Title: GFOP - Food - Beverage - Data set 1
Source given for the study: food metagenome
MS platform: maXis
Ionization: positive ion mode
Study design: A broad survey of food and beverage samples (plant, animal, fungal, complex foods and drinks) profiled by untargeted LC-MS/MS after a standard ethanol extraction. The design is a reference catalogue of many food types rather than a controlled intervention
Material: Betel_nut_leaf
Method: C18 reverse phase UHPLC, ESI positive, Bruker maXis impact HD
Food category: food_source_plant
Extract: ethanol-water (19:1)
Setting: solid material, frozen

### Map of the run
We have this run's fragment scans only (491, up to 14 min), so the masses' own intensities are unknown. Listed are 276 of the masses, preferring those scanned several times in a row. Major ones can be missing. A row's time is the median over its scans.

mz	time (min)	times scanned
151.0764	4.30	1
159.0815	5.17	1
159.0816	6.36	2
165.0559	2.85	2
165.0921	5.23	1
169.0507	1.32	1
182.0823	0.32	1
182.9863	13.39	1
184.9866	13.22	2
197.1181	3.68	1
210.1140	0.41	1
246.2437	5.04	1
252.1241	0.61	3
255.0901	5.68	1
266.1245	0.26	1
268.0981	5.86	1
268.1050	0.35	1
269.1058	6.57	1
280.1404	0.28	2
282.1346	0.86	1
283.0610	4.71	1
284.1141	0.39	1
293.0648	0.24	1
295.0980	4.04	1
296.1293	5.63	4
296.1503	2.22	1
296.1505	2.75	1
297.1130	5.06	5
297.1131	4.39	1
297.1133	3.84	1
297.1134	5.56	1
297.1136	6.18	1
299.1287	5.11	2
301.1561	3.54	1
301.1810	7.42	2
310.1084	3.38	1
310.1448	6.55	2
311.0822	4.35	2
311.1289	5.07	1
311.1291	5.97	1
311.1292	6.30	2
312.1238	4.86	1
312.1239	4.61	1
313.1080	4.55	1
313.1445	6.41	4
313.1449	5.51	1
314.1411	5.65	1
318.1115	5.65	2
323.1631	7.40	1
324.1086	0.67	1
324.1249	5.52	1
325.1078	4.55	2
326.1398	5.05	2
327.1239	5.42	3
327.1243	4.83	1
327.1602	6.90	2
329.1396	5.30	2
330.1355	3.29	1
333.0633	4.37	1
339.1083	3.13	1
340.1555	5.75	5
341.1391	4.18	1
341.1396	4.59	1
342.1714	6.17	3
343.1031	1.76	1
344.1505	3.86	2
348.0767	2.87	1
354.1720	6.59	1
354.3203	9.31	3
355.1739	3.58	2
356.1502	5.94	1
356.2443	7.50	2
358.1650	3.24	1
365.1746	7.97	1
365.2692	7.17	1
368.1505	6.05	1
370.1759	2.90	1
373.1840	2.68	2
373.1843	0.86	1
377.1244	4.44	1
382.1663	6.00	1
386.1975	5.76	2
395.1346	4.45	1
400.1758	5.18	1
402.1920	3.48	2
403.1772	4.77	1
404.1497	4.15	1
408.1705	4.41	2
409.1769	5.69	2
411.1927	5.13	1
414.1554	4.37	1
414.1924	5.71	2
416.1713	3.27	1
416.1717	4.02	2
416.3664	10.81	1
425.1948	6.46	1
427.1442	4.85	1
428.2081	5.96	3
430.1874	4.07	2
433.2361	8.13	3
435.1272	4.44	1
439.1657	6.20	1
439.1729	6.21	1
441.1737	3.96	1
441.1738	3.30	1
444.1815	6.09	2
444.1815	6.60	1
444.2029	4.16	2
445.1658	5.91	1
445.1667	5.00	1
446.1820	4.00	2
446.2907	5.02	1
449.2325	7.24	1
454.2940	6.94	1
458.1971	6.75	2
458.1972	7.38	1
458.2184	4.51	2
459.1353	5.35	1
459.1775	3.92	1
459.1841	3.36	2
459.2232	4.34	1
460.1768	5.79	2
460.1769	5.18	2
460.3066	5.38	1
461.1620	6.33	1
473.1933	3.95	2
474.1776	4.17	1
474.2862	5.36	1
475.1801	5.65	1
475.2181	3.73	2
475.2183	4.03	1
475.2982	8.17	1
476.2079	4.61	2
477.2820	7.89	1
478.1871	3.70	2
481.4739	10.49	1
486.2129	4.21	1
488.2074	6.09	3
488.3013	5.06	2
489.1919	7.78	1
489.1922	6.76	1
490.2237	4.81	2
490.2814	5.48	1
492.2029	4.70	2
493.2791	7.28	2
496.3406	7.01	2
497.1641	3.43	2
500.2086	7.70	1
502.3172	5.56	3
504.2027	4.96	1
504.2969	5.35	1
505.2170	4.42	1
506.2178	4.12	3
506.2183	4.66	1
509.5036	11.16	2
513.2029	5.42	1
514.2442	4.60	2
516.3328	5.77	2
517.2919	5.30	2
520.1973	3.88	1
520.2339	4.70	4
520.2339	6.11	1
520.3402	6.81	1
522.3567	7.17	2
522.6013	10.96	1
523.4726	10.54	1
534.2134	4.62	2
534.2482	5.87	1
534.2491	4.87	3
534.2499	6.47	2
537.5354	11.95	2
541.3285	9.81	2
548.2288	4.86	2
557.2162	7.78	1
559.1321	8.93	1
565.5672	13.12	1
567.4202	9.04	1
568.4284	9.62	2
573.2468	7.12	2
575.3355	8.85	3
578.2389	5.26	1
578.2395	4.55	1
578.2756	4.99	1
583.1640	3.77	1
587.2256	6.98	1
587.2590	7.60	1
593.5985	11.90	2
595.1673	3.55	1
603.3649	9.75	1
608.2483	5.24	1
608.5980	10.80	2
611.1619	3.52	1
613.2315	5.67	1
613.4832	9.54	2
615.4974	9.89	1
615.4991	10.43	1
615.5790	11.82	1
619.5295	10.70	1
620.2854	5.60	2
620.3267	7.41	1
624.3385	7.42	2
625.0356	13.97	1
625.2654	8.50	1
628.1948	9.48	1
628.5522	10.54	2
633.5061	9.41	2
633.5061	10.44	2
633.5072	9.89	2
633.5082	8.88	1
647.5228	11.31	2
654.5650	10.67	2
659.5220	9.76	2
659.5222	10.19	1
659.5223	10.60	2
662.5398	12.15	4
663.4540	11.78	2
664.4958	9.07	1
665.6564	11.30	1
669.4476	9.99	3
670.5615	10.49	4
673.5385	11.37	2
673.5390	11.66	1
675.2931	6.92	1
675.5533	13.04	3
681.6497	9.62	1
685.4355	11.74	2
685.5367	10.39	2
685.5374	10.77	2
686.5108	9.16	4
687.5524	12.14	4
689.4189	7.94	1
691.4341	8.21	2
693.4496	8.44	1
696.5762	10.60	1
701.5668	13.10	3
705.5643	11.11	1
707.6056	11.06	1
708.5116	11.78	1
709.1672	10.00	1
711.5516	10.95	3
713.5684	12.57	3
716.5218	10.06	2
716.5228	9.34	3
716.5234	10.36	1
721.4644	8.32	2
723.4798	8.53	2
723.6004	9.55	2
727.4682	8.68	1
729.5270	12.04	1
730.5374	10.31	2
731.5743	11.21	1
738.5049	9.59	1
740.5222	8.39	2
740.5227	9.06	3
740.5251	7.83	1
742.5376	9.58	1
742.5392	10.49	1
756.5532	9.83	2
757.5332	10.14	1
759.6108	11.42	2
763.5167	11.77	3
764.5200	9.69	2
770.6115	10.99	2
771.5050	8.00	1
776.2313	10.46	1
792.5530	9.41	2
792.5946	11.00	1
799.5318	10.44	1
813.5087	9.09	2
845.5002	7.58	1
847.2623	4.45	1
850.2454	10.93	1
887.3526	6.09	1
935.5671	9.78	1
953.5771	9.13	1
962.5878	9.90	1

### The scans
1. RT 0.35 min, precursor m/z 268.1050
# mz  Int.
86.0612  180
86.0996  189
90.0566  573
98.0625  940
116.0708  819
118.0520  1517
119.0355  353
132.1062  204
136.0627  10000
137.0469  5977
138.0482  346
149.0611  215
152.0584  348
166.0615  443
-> Likely Adenosine, Nc1ncnc2c1ncn2C1OC(CO)C(O)C1O (C10H13N5O4, [M+H]+). Confidence 0.80. Likely class: Purine nucleosides.
Annotated peaks:
90.0566 C3H8NO2+ loss of C7H6N4O2
116.0708 C5H10NO2+ loss of C5H4N4O2
118.0520 C4H8NO3+ loss of C6H6N4O
136.0627 C5H6N5+ protonated adenine
137.0469 C5H5N4O+ loss of C5H9NO3
166.0615 C7H8N3O2+ loss of C3H6N2O2
Structure candidates for C10H13N5O4 [M+H]+, most likely first:
0.80 Adenosine, Nc1ncnc2c1ncn2C1OC(CO)C(O)C1O
0.20 other

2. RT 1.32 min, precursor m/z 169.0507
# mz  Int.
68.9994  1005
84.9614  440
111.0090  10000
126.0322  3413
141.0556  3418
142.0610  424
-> Tentatively 2,6-Dimethoxyquinone, COC1=CC(=O)C=C(OC)C1=O (C8H8O4, [M+H]+). Confidence 0.60. Likely class: Organooxygen compounds.
Annotated peaks:
111.0090 C5H3O3+ loss of C3H6O
141.0556 C7H9O3+ loss of CO
Structure candidates for C8H8O4 [M+H]+, most likely first:
0.60 2,6-Dimethoxyquinone, COC1=CC(=O)C=C(OC)C1=O
0.14 2,5-Dimethoxy-1,4-benzoquinone, COC1=CC(=O)C(OC)=CC1=O
0.05 4,5-dimethoxycyclohexa-3,5-diene-1,2-dione, COC1=CC(=O)C(=O)C=C1OC
0.04 3,5-dimethoxycyclohexa-3,5-diene-1,2-dione, COC1=CC(=O)C(=O)C(OC)=C1
0.17 other

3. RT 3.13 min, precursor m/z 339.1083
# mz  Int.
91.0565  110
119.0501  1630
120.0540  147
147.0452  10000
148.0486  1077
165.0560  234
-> Tentatively 4-P-Coumaroylquinic acid, O=C(C=Cc1ccc(O)cc1)OC1C(O)CC(O)(C(=O)O)CC1O or a related isomer (C16H18O8, [M+H]+). Confidence 0.58.
Annotated peaks:
119.0501 C8H7O+
147.0452 C9H7O2+ loss of C7H12O6

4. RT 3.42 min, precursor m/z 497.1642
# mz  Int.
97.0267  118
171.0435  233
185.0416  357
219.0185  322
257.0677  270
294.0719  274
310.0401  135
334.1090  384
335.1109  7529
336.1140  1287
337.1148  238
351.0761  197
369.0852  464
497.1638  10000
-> 4-Allyl-o-phenylenebis(beta-D-glucopyranoside), C21H30O12, [M+Na]+, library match (level 2). SMILES C=CCc1ccc(OC2OC(CO)C(O)C(O)C2O)c(OC2OC(CO)C(O)C(O)C2O)c1 Regioisomers cannot be ruled out by MS2. Class: Organic oxygen compounds / Organooxygen compounds.
Annotated peaks:
171.0435 C9H8NaO2+
335.1109 C15H20NaO7+ loss of C6H10O5
497.1638 precursor

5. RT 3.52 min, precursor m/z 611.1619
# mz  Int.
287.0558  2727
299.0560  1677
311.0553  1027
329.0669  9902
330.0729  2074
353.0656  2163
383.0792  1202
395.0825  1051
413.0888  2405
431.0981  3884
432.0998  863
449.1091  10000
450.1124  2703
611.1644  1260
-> C27H30O16, [M+H]+: O=c1cc(-c2ccc(O)c(O)c2)oc2c(C3OC(CO)C(O)C(O)C3OC3OC(CO)C(O)C(O)C3O)c(O)cc(O)c12 or an isomer (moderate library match). The spectrum does not separate it from Meloside L (O=c1cc(-c2ccc(O)c(O)c2)oc2cc(O)c(C3OC(CO)C(O)C(O)C3OC3OC(CO)C(O)C(O)C3O)c(O)c12). Compound class: Flavonoids.
Annotated peaks:
287.0558 C15H11O6+
299.0560 C16H11O6+
311.0553 C17H11O6+
329.0669 C17H13O7+
353.0656 C19H13O7+
383.0792 C20H15O8+
413.0888 C21H17O9+ loss of C6H14O7
431.0981 C21H19O10+ loss of C6H12O6
449.1091 C21H21O11+ loss of C6H10O5
611.1644 precursor

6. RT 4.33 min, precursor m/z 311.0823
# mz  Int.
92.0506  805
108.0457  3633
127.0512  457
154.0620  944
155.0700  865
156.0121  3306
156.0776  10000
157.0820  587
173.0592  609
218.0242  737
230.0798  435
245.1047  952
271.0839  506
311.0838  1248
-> Likely Sulfadimethoxine, COc1cc(NS(=O)(=O)c2ccc(N)cc2)nc(OC)n1 (C12H14N4O4S, [M+H]+). Confidence 0.78. Likely class: Benzene and substituted derivatives.
Annotated peaks:
92.0506 C6H6N+ (piece *c1ccc(N)cc1)
108.0457 C6H6NO+
127.0512 C5H7N2O2+ loss of C7H8N2O2S
154.0620 C6H8N3O2+ (piece *Nc1cc(OC)nc(OC)n1)
156.0121 C6H6NO2S+ (piece *S(=O)(=O)c1ccc(N)cc1)
156.0776 C6H10N3O2+ (piece *Nc1cc(OC)nc(OC)n1)
218.0242 C6H8N3O4S+ (piece *S(=O)(=O)Nc1cc(OC)nc(OC)n1)
245.1047 C12H13N4O2+ loss of H2O2S
311.0838 precursor
Structure candidates for C12H14N4O4S [M+H]+, most likely first:
0.78 Sulfadimethoxine, COc1cc(NS(=O)(=O)c2ccc(N)cc2)nc(OC)n1
0.09 sulphamoprine, COc1cc(OC)nc(NS(=O)(=O)c2ccc(N)cc2)n1
0.05 Sulfadoxine, COc1ncnc(NS(=O)(=O)c2ccc(N)cc2)c1OC
0.08 other

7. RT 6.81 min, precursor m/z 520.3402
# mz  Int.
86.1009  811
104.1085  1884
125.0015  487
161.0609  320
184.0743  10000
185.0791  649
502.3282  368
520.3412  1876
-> Fragments are those of a lysophosphatidylcholine. Mass fits LPC 18:2, C26H50NO7P, as [M+H]+. Double-bond position and branching are not determined.
Annotated peaks:
104.1085 C5H14NO+
125.0015 C2H6O4P+
184.0743 C5H15NO4P+
520.3412 precursor

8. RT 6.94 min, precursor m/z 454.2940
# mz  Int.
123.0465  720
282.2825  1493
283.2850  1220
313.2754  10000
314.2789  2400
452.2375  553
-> LPE 16:0, C21H44NO7P, [M+H]+; lysophosphatidylethanolamine by its class-specific fragments.
Annotated peaks:
123.0465 C7H7O2+
282.2825 C18H36NO+ loss of C3H9O6P
313.2754 C19H37O3+ loss of C2H8NO4P

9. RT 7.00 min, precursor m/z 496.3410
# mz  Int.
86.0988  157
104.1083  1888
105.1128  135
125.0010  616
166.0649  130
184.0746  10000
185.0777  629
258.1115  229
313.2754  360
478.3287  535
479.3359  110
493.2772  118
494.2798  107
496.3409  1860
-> Level 3: LPC 16:0 | C24H50NO7P | [M+H]+. Branching and the place of the chain on the backbone are not determined.
Annotated peaks:
104.1083 C5H14NO+
125.0010 C2H6O4P+
184.0746 C5H15NO4P+
496.3409 precursor

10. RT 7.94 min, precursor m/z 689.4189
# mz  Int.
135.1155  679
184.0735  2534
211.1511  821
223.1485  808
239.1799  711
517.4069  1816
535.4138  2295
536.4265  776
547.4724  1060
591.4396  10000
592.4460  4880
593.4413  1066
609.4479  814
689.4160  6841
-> Tentatively the lipid PA 34:5 (C37H63O8P, [M+Na]+). Confidence 0.51.
Annotated peaks:
211.1511 C16H19+
547.4724 C35H63O4+ loss of C2NaO4P
591.4396 C37H60NaO4+ loss of H3PO4
689.4160 precursor

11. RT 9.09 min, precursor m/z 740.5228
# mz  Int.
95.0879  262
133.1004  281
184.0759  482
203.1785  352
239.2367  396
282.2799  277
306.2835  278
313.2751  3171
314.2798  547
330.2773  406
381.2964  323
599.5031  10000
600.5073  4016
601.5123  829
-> Level 3: PE 36:4 | C41H74NO8P | [M+H]+. Only the total of carbons and double bonds is known.
Annotated peaks:
313.2751 C19H37O3+

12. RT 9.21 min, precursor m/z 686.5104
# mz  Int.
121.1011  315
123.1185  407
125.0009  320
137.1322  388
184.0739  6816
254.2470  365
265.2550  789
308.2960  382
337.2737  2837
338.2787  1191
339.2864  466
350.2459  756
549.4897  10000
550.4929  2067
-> ether phosphatidylcholine; PC O-30:3; C38H72NO7P; [M+H]+.
Annotated peaks:
123.1185 C9H15+
184.0739 C5H15NO4P+
265.2550 C18H33O+
337.2737 C21H37O3+
350.2459 C17H37NO4P+
549.4897 C35H65O4+ loss of C3H8NO3P

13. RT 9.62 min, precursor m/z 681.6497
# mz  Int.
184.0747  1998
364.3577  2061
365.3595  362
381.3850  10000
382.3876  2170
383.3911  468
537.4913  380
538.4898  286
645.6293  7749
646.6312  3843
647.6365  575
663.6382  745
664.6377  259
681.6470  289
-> Tentatively CCCCCCC(O)CCCCCCCCCCC(=O)NCCCCCCNC(=O)CCCCCCCCCCC(O)CCCCCC or a related isomer (C42H84N2O4, [M+H]+). Confidence 0.51. Likely class: Fatty Acyls.
Annotated peaks:
364.3577 C24H46NO+
381.3850 C24H49N2O+
645.6293 C42H81N2O2+ loss of 2 H2O

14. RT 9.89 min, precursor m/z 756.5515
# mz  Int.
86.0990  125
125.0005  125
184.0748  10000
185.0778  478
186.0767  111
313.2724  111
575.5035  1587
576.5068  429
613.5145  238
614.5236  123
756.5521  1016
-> Level 3: PC 34:3 | C42H78NO8P | [M+H]+.
Annotated peaks:
184.0748 C5H15NO4P+
756.5521 precursor

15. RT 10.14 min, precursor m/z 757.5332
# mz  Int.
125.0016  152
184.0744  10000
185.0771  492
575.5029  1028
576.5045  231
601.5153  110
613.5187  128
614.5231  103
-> Tentatively the lipid SM 39:9;O2 (C44H73N2O6P, [M+H]+). Confidence 0.59.
Annotated peaks:
184.0744 C5H15NO4P+

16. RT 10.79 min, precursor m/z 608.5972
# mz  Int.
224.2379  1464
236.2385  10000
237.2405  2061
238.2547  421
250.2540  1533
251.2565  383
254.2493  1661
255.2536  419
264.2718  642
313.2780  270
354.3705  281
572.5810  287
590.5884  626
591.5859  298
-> Tentatively the lipid Cer 39:1;O2 (C39H77NO3, [M+H]+). Confidence 0.66.
Annotated peaks:
224.2379 C15H30N+
236.2385 C16H30N+
238.2547 C16H32N+
250.2540 C17H32N+
254.2493 C16H32NO+
264.2718 C18H34N+
590.5884 C39H76NO2+ loss of H2O

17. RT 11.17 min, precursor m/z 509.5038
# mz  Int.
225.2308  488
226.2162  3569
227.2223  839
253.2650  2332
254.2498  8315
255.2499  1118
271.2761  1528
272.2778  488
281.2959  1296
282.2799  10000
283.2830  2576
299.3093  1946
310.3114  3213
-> Tentatively N-[2-(tetradecanoylamino)ethyl]hexadecanamide, CCCCCCCCCCCCCCCC(=O)NCCNC(=O)CCCCCCCCCCCCC or a related isomer (C32H64N2O2, [M+H]+). Confidence 0.50. Likely class: Fatty Acyls.
Annotated peaks:
253.2650 C16H33N2+
254.2498 C16H32NO+
271.2761 C16H35N2O+
281.2959 C18H37N2+
282.2799 C18H36NO+
299.3093 C18H39N2O+
310.3114 C20H40NO+ loss of C12H25NO

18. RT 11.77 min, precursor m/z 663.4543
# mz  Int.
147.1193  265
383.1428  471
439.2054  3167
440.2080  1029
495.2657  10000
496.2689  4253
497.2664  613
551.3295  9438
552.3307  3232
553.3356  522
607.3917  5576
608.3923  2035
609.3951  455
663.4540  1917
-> Tris(2,4-di-tert-butylphenyl)phosphate, C42H63O4P, [M+H]+, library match (level 2). SMILES CC(C)(C)c1ccc(OP(=O)(Oc2ccc(C(C)(C)C)cc2C(C)(C)C)Oc2ccc(C(C)(C)C)cc2C(C)(C)C)c(C(C)(C)C)c1. Belongs to Organic phosphoric acids and derivatives.
Annotated peaks:
383.1428 C22H24O4P+
439.2054 C26H32O4P+
495.2657 C30H40O4P+ loss of C12H24
551.3295 C34H48O4P+ loss of C8H16
607.3917 C38H56O4P+ loss of C4H8
663.4540 precursor

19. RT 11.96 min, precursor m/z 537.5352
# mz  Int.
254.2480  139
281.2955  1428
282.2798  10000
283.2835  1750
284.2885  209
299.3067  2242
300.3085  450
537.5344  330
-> Tentatively N-[2-(hexadecanoylamino)ethyl]hexadecanamide, CCCCCCCCCCCCCCCC(=O)NCCNC(=O)CCCCCCCCCCCCCCC or a related isomer (C34H68N2O2, [M+H]+). Confidence 0.68. Likely class: Fatty Acyls.
Annotated peaks:
281.2955 C18H37N2+
282.2798 C18H36NO+
299.3067 C18H39N2O+
537.5344 precursor

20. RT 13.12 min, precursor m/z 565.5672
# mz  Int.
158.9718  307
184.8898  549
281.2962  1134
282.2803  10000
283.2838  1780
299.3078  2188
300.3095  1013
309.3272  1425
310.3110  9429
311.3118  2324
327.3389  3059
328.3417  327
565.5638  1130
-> [M+H]+ of C36H72N2O2; probably N-[2-(hexadecanoylamino)ethyl]octadecanamide, CCCCCCCCCCCCCCCCCC(=O)NCCNC(=O)CCCCCCCCCCCCCCC or a near isomer. Confidence 0.73. Likely class: Fatty Acyls.
Annotated peaks:
281.2962 C18H37N2+
282.2803 C18H36NO+
299.3078 C18H39N2O+
309.3272 C20H41N2+
310.3110 C20H40NO+
327.3389 C20H43N2O+

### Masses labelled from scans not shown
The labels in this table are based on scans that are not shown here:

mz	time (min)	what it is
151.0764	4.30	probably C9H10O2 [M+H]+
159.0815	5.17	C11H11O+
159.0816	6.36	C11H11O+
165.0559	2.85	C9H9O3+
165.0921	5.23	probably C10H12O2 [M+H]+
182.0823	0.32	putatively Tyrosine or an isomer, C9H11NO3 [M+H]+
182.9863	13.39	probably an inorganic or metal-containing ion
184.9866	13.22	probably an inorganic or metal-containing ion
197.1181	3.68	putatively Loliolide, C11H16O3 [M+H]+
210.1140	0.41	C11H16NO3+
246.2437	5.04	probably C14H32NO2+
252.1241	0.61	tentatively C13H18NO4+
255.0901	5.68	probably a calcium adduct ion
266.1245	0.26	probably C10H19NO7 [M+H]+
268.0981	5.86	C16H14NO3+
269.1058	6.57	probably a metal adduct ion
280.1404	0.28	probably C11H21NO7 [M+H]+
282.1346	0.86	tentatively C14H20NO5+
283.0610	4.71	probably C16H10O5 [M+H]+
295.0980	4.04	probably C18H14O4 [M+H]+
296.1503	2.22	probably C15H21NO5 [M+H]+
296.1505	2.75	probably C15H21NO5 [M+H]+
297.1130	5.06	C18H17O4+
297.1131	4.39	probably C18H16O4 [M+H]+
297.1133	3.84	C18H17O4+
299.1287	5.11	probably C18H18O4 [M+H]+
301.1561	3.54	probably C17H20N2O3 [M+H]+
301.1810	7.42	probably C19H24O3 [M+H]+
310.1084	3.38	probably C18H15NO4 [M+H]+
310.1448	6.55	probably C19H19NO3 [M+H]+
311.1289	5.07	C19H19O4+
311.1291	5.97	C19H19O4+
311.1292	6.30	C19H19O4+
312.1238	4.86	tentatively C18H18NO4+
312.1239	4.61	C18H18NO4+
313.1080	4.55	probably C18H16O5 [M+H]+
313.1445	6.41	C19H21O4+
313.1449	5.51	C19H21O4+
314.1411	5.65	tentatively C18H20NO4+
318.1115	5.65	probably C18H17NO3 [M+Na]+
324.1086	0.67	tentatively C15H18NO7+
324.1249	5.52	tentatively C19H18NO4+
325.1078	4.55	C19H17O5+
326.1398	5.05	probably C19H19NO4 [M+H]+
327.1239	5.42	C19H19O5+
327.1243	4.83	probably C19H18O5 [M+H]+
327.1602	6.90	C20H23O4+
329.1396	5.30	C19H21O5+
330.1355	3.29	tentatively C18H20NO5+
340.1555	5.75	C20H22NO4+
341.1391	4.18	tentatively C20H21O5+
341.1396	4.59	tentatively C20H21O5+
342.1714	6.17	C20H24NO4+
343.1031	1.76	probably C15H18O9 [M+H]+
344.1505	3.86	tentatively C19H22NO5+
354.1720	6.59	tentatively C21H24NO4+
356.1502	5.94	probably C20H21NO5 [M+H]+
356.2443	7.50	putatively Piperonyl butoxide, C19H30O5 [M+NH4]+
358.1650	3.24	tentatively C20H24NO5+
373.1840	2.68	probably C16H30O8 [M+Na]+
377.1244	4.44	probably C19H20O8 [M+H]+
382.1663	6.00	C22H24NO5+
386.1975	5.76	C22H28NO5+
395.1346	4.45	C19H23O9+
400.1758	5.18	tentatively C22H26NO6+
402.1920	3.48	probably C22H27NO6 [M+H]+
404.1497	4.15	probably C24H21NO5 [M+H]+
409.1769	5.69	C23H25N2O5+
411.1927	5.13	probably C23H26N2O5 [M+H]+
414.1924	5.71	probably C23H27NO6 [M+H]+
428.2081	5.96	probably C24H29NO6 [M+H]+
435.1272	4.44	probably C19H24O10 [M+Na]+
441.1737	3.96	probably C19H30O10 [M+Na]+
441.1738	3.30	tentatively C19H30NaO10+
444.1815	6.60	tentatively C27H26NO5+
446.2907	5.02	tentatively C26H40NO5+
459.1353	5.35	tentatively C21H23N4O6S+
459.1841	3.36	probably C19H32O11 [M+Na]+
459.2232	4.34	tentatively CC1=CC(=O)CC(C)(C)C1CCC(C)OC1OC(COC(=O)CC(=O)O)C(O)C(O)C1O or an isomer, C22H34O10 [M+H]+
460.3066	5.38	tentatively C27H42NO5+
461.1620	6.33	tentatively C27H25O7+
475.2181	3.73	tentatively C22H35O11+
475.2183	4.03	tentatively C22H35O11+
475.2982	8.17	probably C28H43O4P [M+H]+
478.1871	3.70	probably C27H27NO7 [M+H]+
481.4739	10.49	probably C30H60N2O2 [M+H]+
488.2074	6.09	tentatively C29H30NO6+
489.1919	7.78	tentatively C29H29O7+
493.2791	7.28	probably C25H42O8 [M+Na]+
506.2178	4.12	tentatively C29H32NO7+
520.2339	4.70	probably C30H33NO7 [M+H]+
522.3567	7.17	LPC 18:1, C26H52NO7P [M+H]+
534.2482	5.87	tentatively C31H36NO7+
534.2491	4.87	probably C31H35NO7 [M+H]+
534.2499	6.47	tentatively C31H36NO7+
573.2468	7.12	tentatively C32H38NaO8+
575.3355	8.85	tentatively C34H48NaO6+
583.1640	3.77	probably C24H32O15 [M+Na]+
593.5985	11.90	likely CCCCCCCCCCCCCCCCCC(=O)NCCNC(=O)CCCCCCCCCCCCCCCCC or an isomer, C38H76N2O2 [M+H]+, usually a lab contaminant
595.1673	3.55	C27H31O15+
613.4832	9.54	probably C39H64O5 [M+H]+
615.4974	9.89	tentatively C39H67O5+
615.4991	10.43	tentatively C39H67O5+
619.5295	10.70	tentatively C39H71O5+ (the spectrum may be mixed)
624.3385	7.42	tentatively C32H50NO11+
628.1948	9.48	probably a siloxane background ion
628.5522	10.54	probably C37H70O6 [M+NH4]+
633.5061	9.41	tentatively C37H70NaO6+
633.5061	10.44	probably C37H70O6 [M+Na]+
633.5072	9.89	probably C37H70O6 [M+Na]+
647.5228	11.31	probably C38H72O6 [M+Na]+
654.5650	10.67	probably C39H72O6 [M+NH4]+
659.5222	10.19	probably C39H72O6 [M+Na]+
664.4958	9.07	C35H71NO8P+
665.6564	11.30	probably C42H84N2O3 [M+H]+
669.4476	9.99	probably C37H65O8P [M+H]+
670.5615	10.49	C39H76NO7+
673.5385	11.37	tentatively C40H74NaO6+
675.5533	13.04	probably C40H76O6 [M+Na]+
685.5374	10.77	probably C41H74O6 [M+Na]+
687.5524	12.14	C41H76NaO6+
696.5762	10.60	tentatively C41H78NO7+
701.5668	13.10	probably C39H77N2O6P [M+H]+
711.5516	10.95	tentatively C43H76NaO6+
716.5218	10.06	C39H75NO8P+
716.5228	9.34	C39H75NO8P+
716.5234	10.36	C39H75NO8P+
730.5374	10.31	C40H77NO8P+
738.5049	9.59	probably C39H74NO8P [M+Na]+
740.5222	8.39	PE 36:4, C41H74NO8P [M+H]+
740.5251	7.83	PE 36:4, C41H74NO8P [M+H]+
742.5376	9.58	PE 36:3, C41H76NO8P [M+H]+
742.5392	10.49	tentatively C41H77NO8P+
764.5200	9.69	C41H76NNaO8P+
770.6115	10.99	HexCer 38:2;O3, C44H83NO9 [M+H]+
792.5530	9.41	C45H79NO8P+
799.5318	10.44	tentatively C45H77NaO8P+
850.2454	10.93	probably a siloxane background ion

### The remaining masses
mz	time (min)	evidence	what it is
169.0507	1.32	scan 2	tentatively 2,6-Dimethoxyquinone, C8H8O4 [M+H]+
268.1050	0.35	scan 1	likely Adenosine, C10H13N5O4 [M+H]+
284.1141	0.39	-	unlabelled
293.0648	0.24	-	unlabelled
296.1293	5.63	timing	probably [M+H]+ of the molecule that gives 318.1115 (C18H17NO3)
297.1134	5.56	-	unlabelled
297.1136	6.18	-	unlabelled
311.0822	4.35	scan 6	likely Sulfadimethoxine, C12H14N4O4S [M+H]+, often an added standard
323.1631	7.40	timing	probably [M+Na]+ of the molecule that gives 301.1810 (C19H24O3)
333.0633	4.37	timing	probably [M+Na]+ of the molecule that gives 311.0822 (likely Sulfadimethoxine), often an added standard
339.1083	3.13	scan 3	tentatively 4-P-Coumaroylquinic acid or an isomer, C16H18O8 [M+H]+
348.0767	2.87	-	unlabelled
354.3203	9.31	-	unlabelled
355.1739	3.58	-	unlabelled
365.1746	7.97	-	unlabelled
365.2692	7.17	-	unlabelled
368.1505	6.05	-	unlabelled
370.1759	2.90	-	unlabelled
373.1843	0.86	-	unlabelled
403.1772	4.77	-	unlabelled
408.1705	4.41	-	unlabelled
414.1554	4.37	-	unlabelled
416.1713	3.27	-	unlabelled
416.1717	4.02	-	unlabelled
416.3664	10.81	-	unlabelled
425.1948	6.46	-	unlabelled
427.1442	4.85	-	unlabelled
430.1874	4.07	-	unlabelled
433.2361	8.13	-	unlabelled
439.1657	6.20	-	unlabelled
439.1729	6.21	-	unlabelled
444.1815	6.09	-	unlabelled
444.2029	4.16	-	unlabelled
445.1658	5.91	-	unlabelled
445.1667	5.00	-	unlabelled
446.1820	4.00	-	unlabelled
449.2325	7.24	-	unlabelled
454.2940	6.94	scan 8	LPE 16:0, C21H44NO7P [M+H]+
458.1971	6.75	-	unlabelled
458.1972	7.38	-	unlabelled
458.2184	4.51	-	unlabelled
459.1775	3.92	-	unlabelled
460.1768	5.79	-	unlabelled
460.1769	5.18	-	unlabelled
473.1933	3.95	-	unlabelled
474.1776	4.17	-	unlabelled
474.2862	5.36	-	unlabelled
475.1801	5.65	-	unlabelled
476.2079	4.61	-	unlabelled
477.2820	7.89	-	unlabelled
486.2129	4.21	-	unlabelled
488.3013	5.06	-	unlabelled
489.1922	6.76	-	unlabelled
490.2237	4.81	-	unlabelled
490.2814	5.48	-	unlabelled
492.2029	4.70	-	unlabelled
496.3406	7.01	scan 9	LPC 16:0, C24H50NO7P [M+H]+
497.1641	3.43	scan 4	putatively 4-Allyl-o-phenylenebis(beta-D-glucopyranoside) or an isomer, C21H30O12 [M+Na]+
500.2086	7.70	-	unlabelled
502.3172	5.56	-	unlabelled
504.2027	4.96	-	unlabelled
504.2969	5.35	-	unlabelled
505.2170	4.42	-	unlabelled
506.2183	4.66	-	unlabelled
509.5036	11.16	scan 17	tentatively N-[2-(tetradecanoylamino)ethyl]hexadecanamide or an isomer, C32H64N2O2 [M+H]+, usually a lab contaminant
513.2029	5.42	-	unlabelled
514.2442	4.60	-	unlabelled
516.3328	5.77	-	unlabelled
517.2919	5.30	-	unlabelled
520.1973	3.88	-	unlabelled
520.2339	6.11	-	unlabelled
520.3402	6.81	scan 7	LPC 18:2, C26H50NO7P [M+H]+
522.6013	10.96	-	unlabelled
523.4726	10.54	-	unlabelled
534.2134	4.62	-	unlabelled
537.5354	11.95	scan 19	tentatively N-[2-(hexadecanoylamino)ethyl]hexadecanamide or an isomer, C34H68N2O2 [M+H]+, usually a lab contaminant
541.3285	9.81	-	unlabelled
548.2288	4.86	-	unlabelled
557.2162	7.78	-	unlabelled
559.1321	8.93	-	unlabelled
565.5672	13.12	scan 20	likely N-[2-(hexadecanoylamino)ethyl]octadecanamide or an isomer, C36H72N2O2 [M+H]+, usually a lab contaminant
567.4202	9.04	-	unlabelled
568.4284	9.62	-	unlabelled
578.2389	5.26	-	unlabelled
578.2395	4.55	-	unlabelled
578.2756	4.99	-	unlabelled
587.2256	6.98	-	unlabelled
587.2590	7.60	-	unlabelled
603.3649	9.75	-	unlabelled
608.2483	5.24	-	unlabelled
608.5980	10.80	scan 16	tentatively Cer 39:1;O2, C39H77NO3 [M+H]+
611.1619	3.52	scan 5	tentatively O=c1cc(-c2ccc(O)c(O)c2)oc2c(C3OC(CO)C(O)C(O)C3OC3OC(CO)C(O)C(O)C3O)c(O)cc(O)c12 or an isomer, C27H30O16 [M+H]+
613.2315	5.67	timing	probably [2M+Na]+ of the molecule that gives 318.1115 (C18H17NO3)
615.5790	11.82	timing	probably [M+Na]+ of the molecule that gives 593.5985 (C38H76N2O2), usually a lab contaminant
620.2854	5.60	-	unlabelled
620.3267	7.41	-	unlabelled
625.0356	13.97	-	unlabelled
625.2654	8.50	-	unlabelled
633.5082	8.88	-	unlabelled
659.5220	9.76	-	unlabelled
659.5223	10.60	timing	probably [M+Na]+ of the molecule that gives 654.5650 (C39H72O6)
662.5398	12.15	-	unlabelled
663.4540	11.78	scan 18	putatively Tris(2,4-di-tert-butylphenyl)phosphate, C42H63O4P [M+H]+, usually a lab contaminant
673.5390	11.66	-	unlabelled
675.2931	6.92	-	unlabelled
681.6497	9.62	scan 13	tentatively CCCCCCC(O)CCCCCCCCCCC(=O)NCCCCCCNC(=O)CCCCCCCCCCC(O)CCCCCC or an isomer, C42H84N2O4 [M+H]+, usually a lab contaminant
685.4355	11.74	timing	probably [M+Na]+ of the molecule that gives 663.4540 (putatively Tris(2,4-di-tert-butylphenyl)phosphate), usually a lab contaminant
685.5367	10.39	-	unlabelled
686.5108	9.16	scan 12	PC O-30:3, C38H72NO7P [M+H]+
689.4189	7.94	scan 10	tentatively PA 34:5, C37H63O8P [M+Na]+
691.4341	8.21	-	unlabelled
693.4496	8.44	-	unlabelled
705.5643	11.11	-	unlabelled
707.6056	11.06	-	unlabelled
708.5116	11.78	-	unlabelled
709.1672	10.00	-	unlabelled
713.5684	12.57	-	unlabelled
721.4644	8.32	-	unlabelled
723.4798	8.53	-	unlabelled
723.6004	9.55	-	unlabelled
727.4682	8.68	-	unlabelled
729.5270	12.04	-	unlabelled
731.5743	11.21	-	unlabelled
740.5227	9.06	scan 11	PE 36:4, C41H74NO8P [M+H]+
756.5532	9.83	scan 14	PC 34:3, C42H78NO8P [M+H]+
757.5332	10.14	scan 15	tentatively SM 39:9;O2, C44H73N2O6P [M+H]+
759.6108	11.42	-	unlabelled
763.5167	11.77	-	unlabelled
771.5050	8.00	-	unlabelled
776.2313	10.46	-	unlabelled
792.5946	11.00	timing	probably [M+Na]+ of the molecule that gives 770.6115 (HexCer 38:2;O3)
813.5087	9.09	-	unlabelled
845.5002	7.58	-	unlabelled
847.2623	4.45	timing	probably [2M+Na]+ of the molecule that gives 435.1272 (C19H24O10)
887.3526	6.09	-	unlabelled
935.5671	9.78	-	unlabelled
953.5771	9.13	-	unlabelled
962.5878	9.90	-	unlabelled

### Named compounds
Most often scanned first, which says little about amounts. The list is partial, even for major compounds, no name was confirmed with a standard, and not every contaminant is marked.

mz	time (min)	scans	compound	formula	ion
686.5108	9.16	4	PC O-30:3	C38H72NO7P	[M+H]+
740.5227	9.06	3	PE 36:4	C41H74NO8P	[M+H]+
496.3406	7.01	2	LPC 16:0	C24H50NO7P	[M+H]+
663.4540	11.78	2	putatively Tris(2,4-di-tert-butylphenyl)phosphate, usually a lab contaminant	C42H63O4P	[M+H]+
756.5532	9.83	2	PC 34:3	C42H78NO8P	[M+H]+
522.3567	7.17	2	LPC 18:1	C26H52NO7P	[M+H]+
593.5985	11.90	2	likely CCCCCCCCCCCCCCCCCC(=O)NCCNC(=O)CCCCCCCCCCCCCCCCC or an isomer, usually a lab contaminant	C38H76N2O2	[M+H]+
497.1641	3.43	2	putatively 4-Allyl-o-phenylenebis(beta-D-glucopyranoside) or an isomer	C21H30O12	[M+Na]+
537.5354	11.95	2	tentatively N-[2-(hexadecanoylamino)ethyl]hexadecanamide or an isomer, usually a lab contaminant	C34H68N2O2	[M+H]+
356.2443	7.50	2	putatively Piperonyl butoxide	C19H30O5	[M+NH4]+
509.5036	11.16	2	tentatively N-[2-(tetradecanoylamino)ethyl]hexadecanamide or an isomer, usually a lab contaminant	C32H64N2O2	[M+H]+
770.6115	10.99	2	HexCer 38:2;O3	C44H83NO9	[M+H]+
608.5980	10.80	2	tentatively Cer 39:1;O2	C39H77NO3	[M+H]+
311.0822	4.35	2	likely Sulfadimethoxine, often an added standard	C12H14N4O4S	[M+H]+
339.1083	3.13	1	tentatively 4-P-Coumaroylquinic acid or an isomer	C16H18O8	[M+H]+
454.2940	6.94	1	LPE 16:0	C21H44NO7P	[M+H]+
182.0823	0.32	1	putatively Tyrosine or an isomer	C9H11NO3	[M+H]+
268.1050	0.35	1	likely Adenosine	C10H13N5O4	[M+H]+
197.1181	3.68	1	putatively Loliolide	C11H16O3	[M+H]+
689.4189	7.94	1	tentatively PA 34:5	C37H63O8P	[M+Na]+
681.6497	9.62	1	tentatively CCCCCCC(O)CCCCCCCCCCC(=O)NCCCCCCNC(=O)CCCCCCCCCCC(O)CCCCCC or an isomer, usually a lab contaminant	C42H84N2O4	[M+H]+
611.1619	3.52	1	tentatively O=c1cc(-c2ccc(O)c(O)c2)oc2c(C3OC(CO)C(O)C(O)C3OC3OC(CO)C(O)C(O)C3O)c(O)cc(O)c12 or an isomer	C27H30O16	[M+H]+
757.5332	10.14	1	tentatively SM 39:9;O2	C44H73N2O6P	[M+H]+
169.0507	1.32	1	tentatively 2,6-Dimethoxyquinone	C8H8O4	[M+H]+
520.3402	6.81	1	LPC 18:2	C26H50NO7P	[M+H]+
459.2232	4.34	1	tentatively CC1=CC(=O)CC(C)(C)C1CCC(C)OC1OC(COC(=O)CC(=O)O)C(O)C(O)C1O or an isomer	C22H34O10	[M+H]+
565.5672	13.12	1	likely N-[2-(hexadecanoylamino)ethyl]octadecanamide or an isomer, usually a lab contaminant	C36H72N2O2	[M+H]+
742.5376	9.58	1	PE 36:3	C41H76NO8P	[M+H]+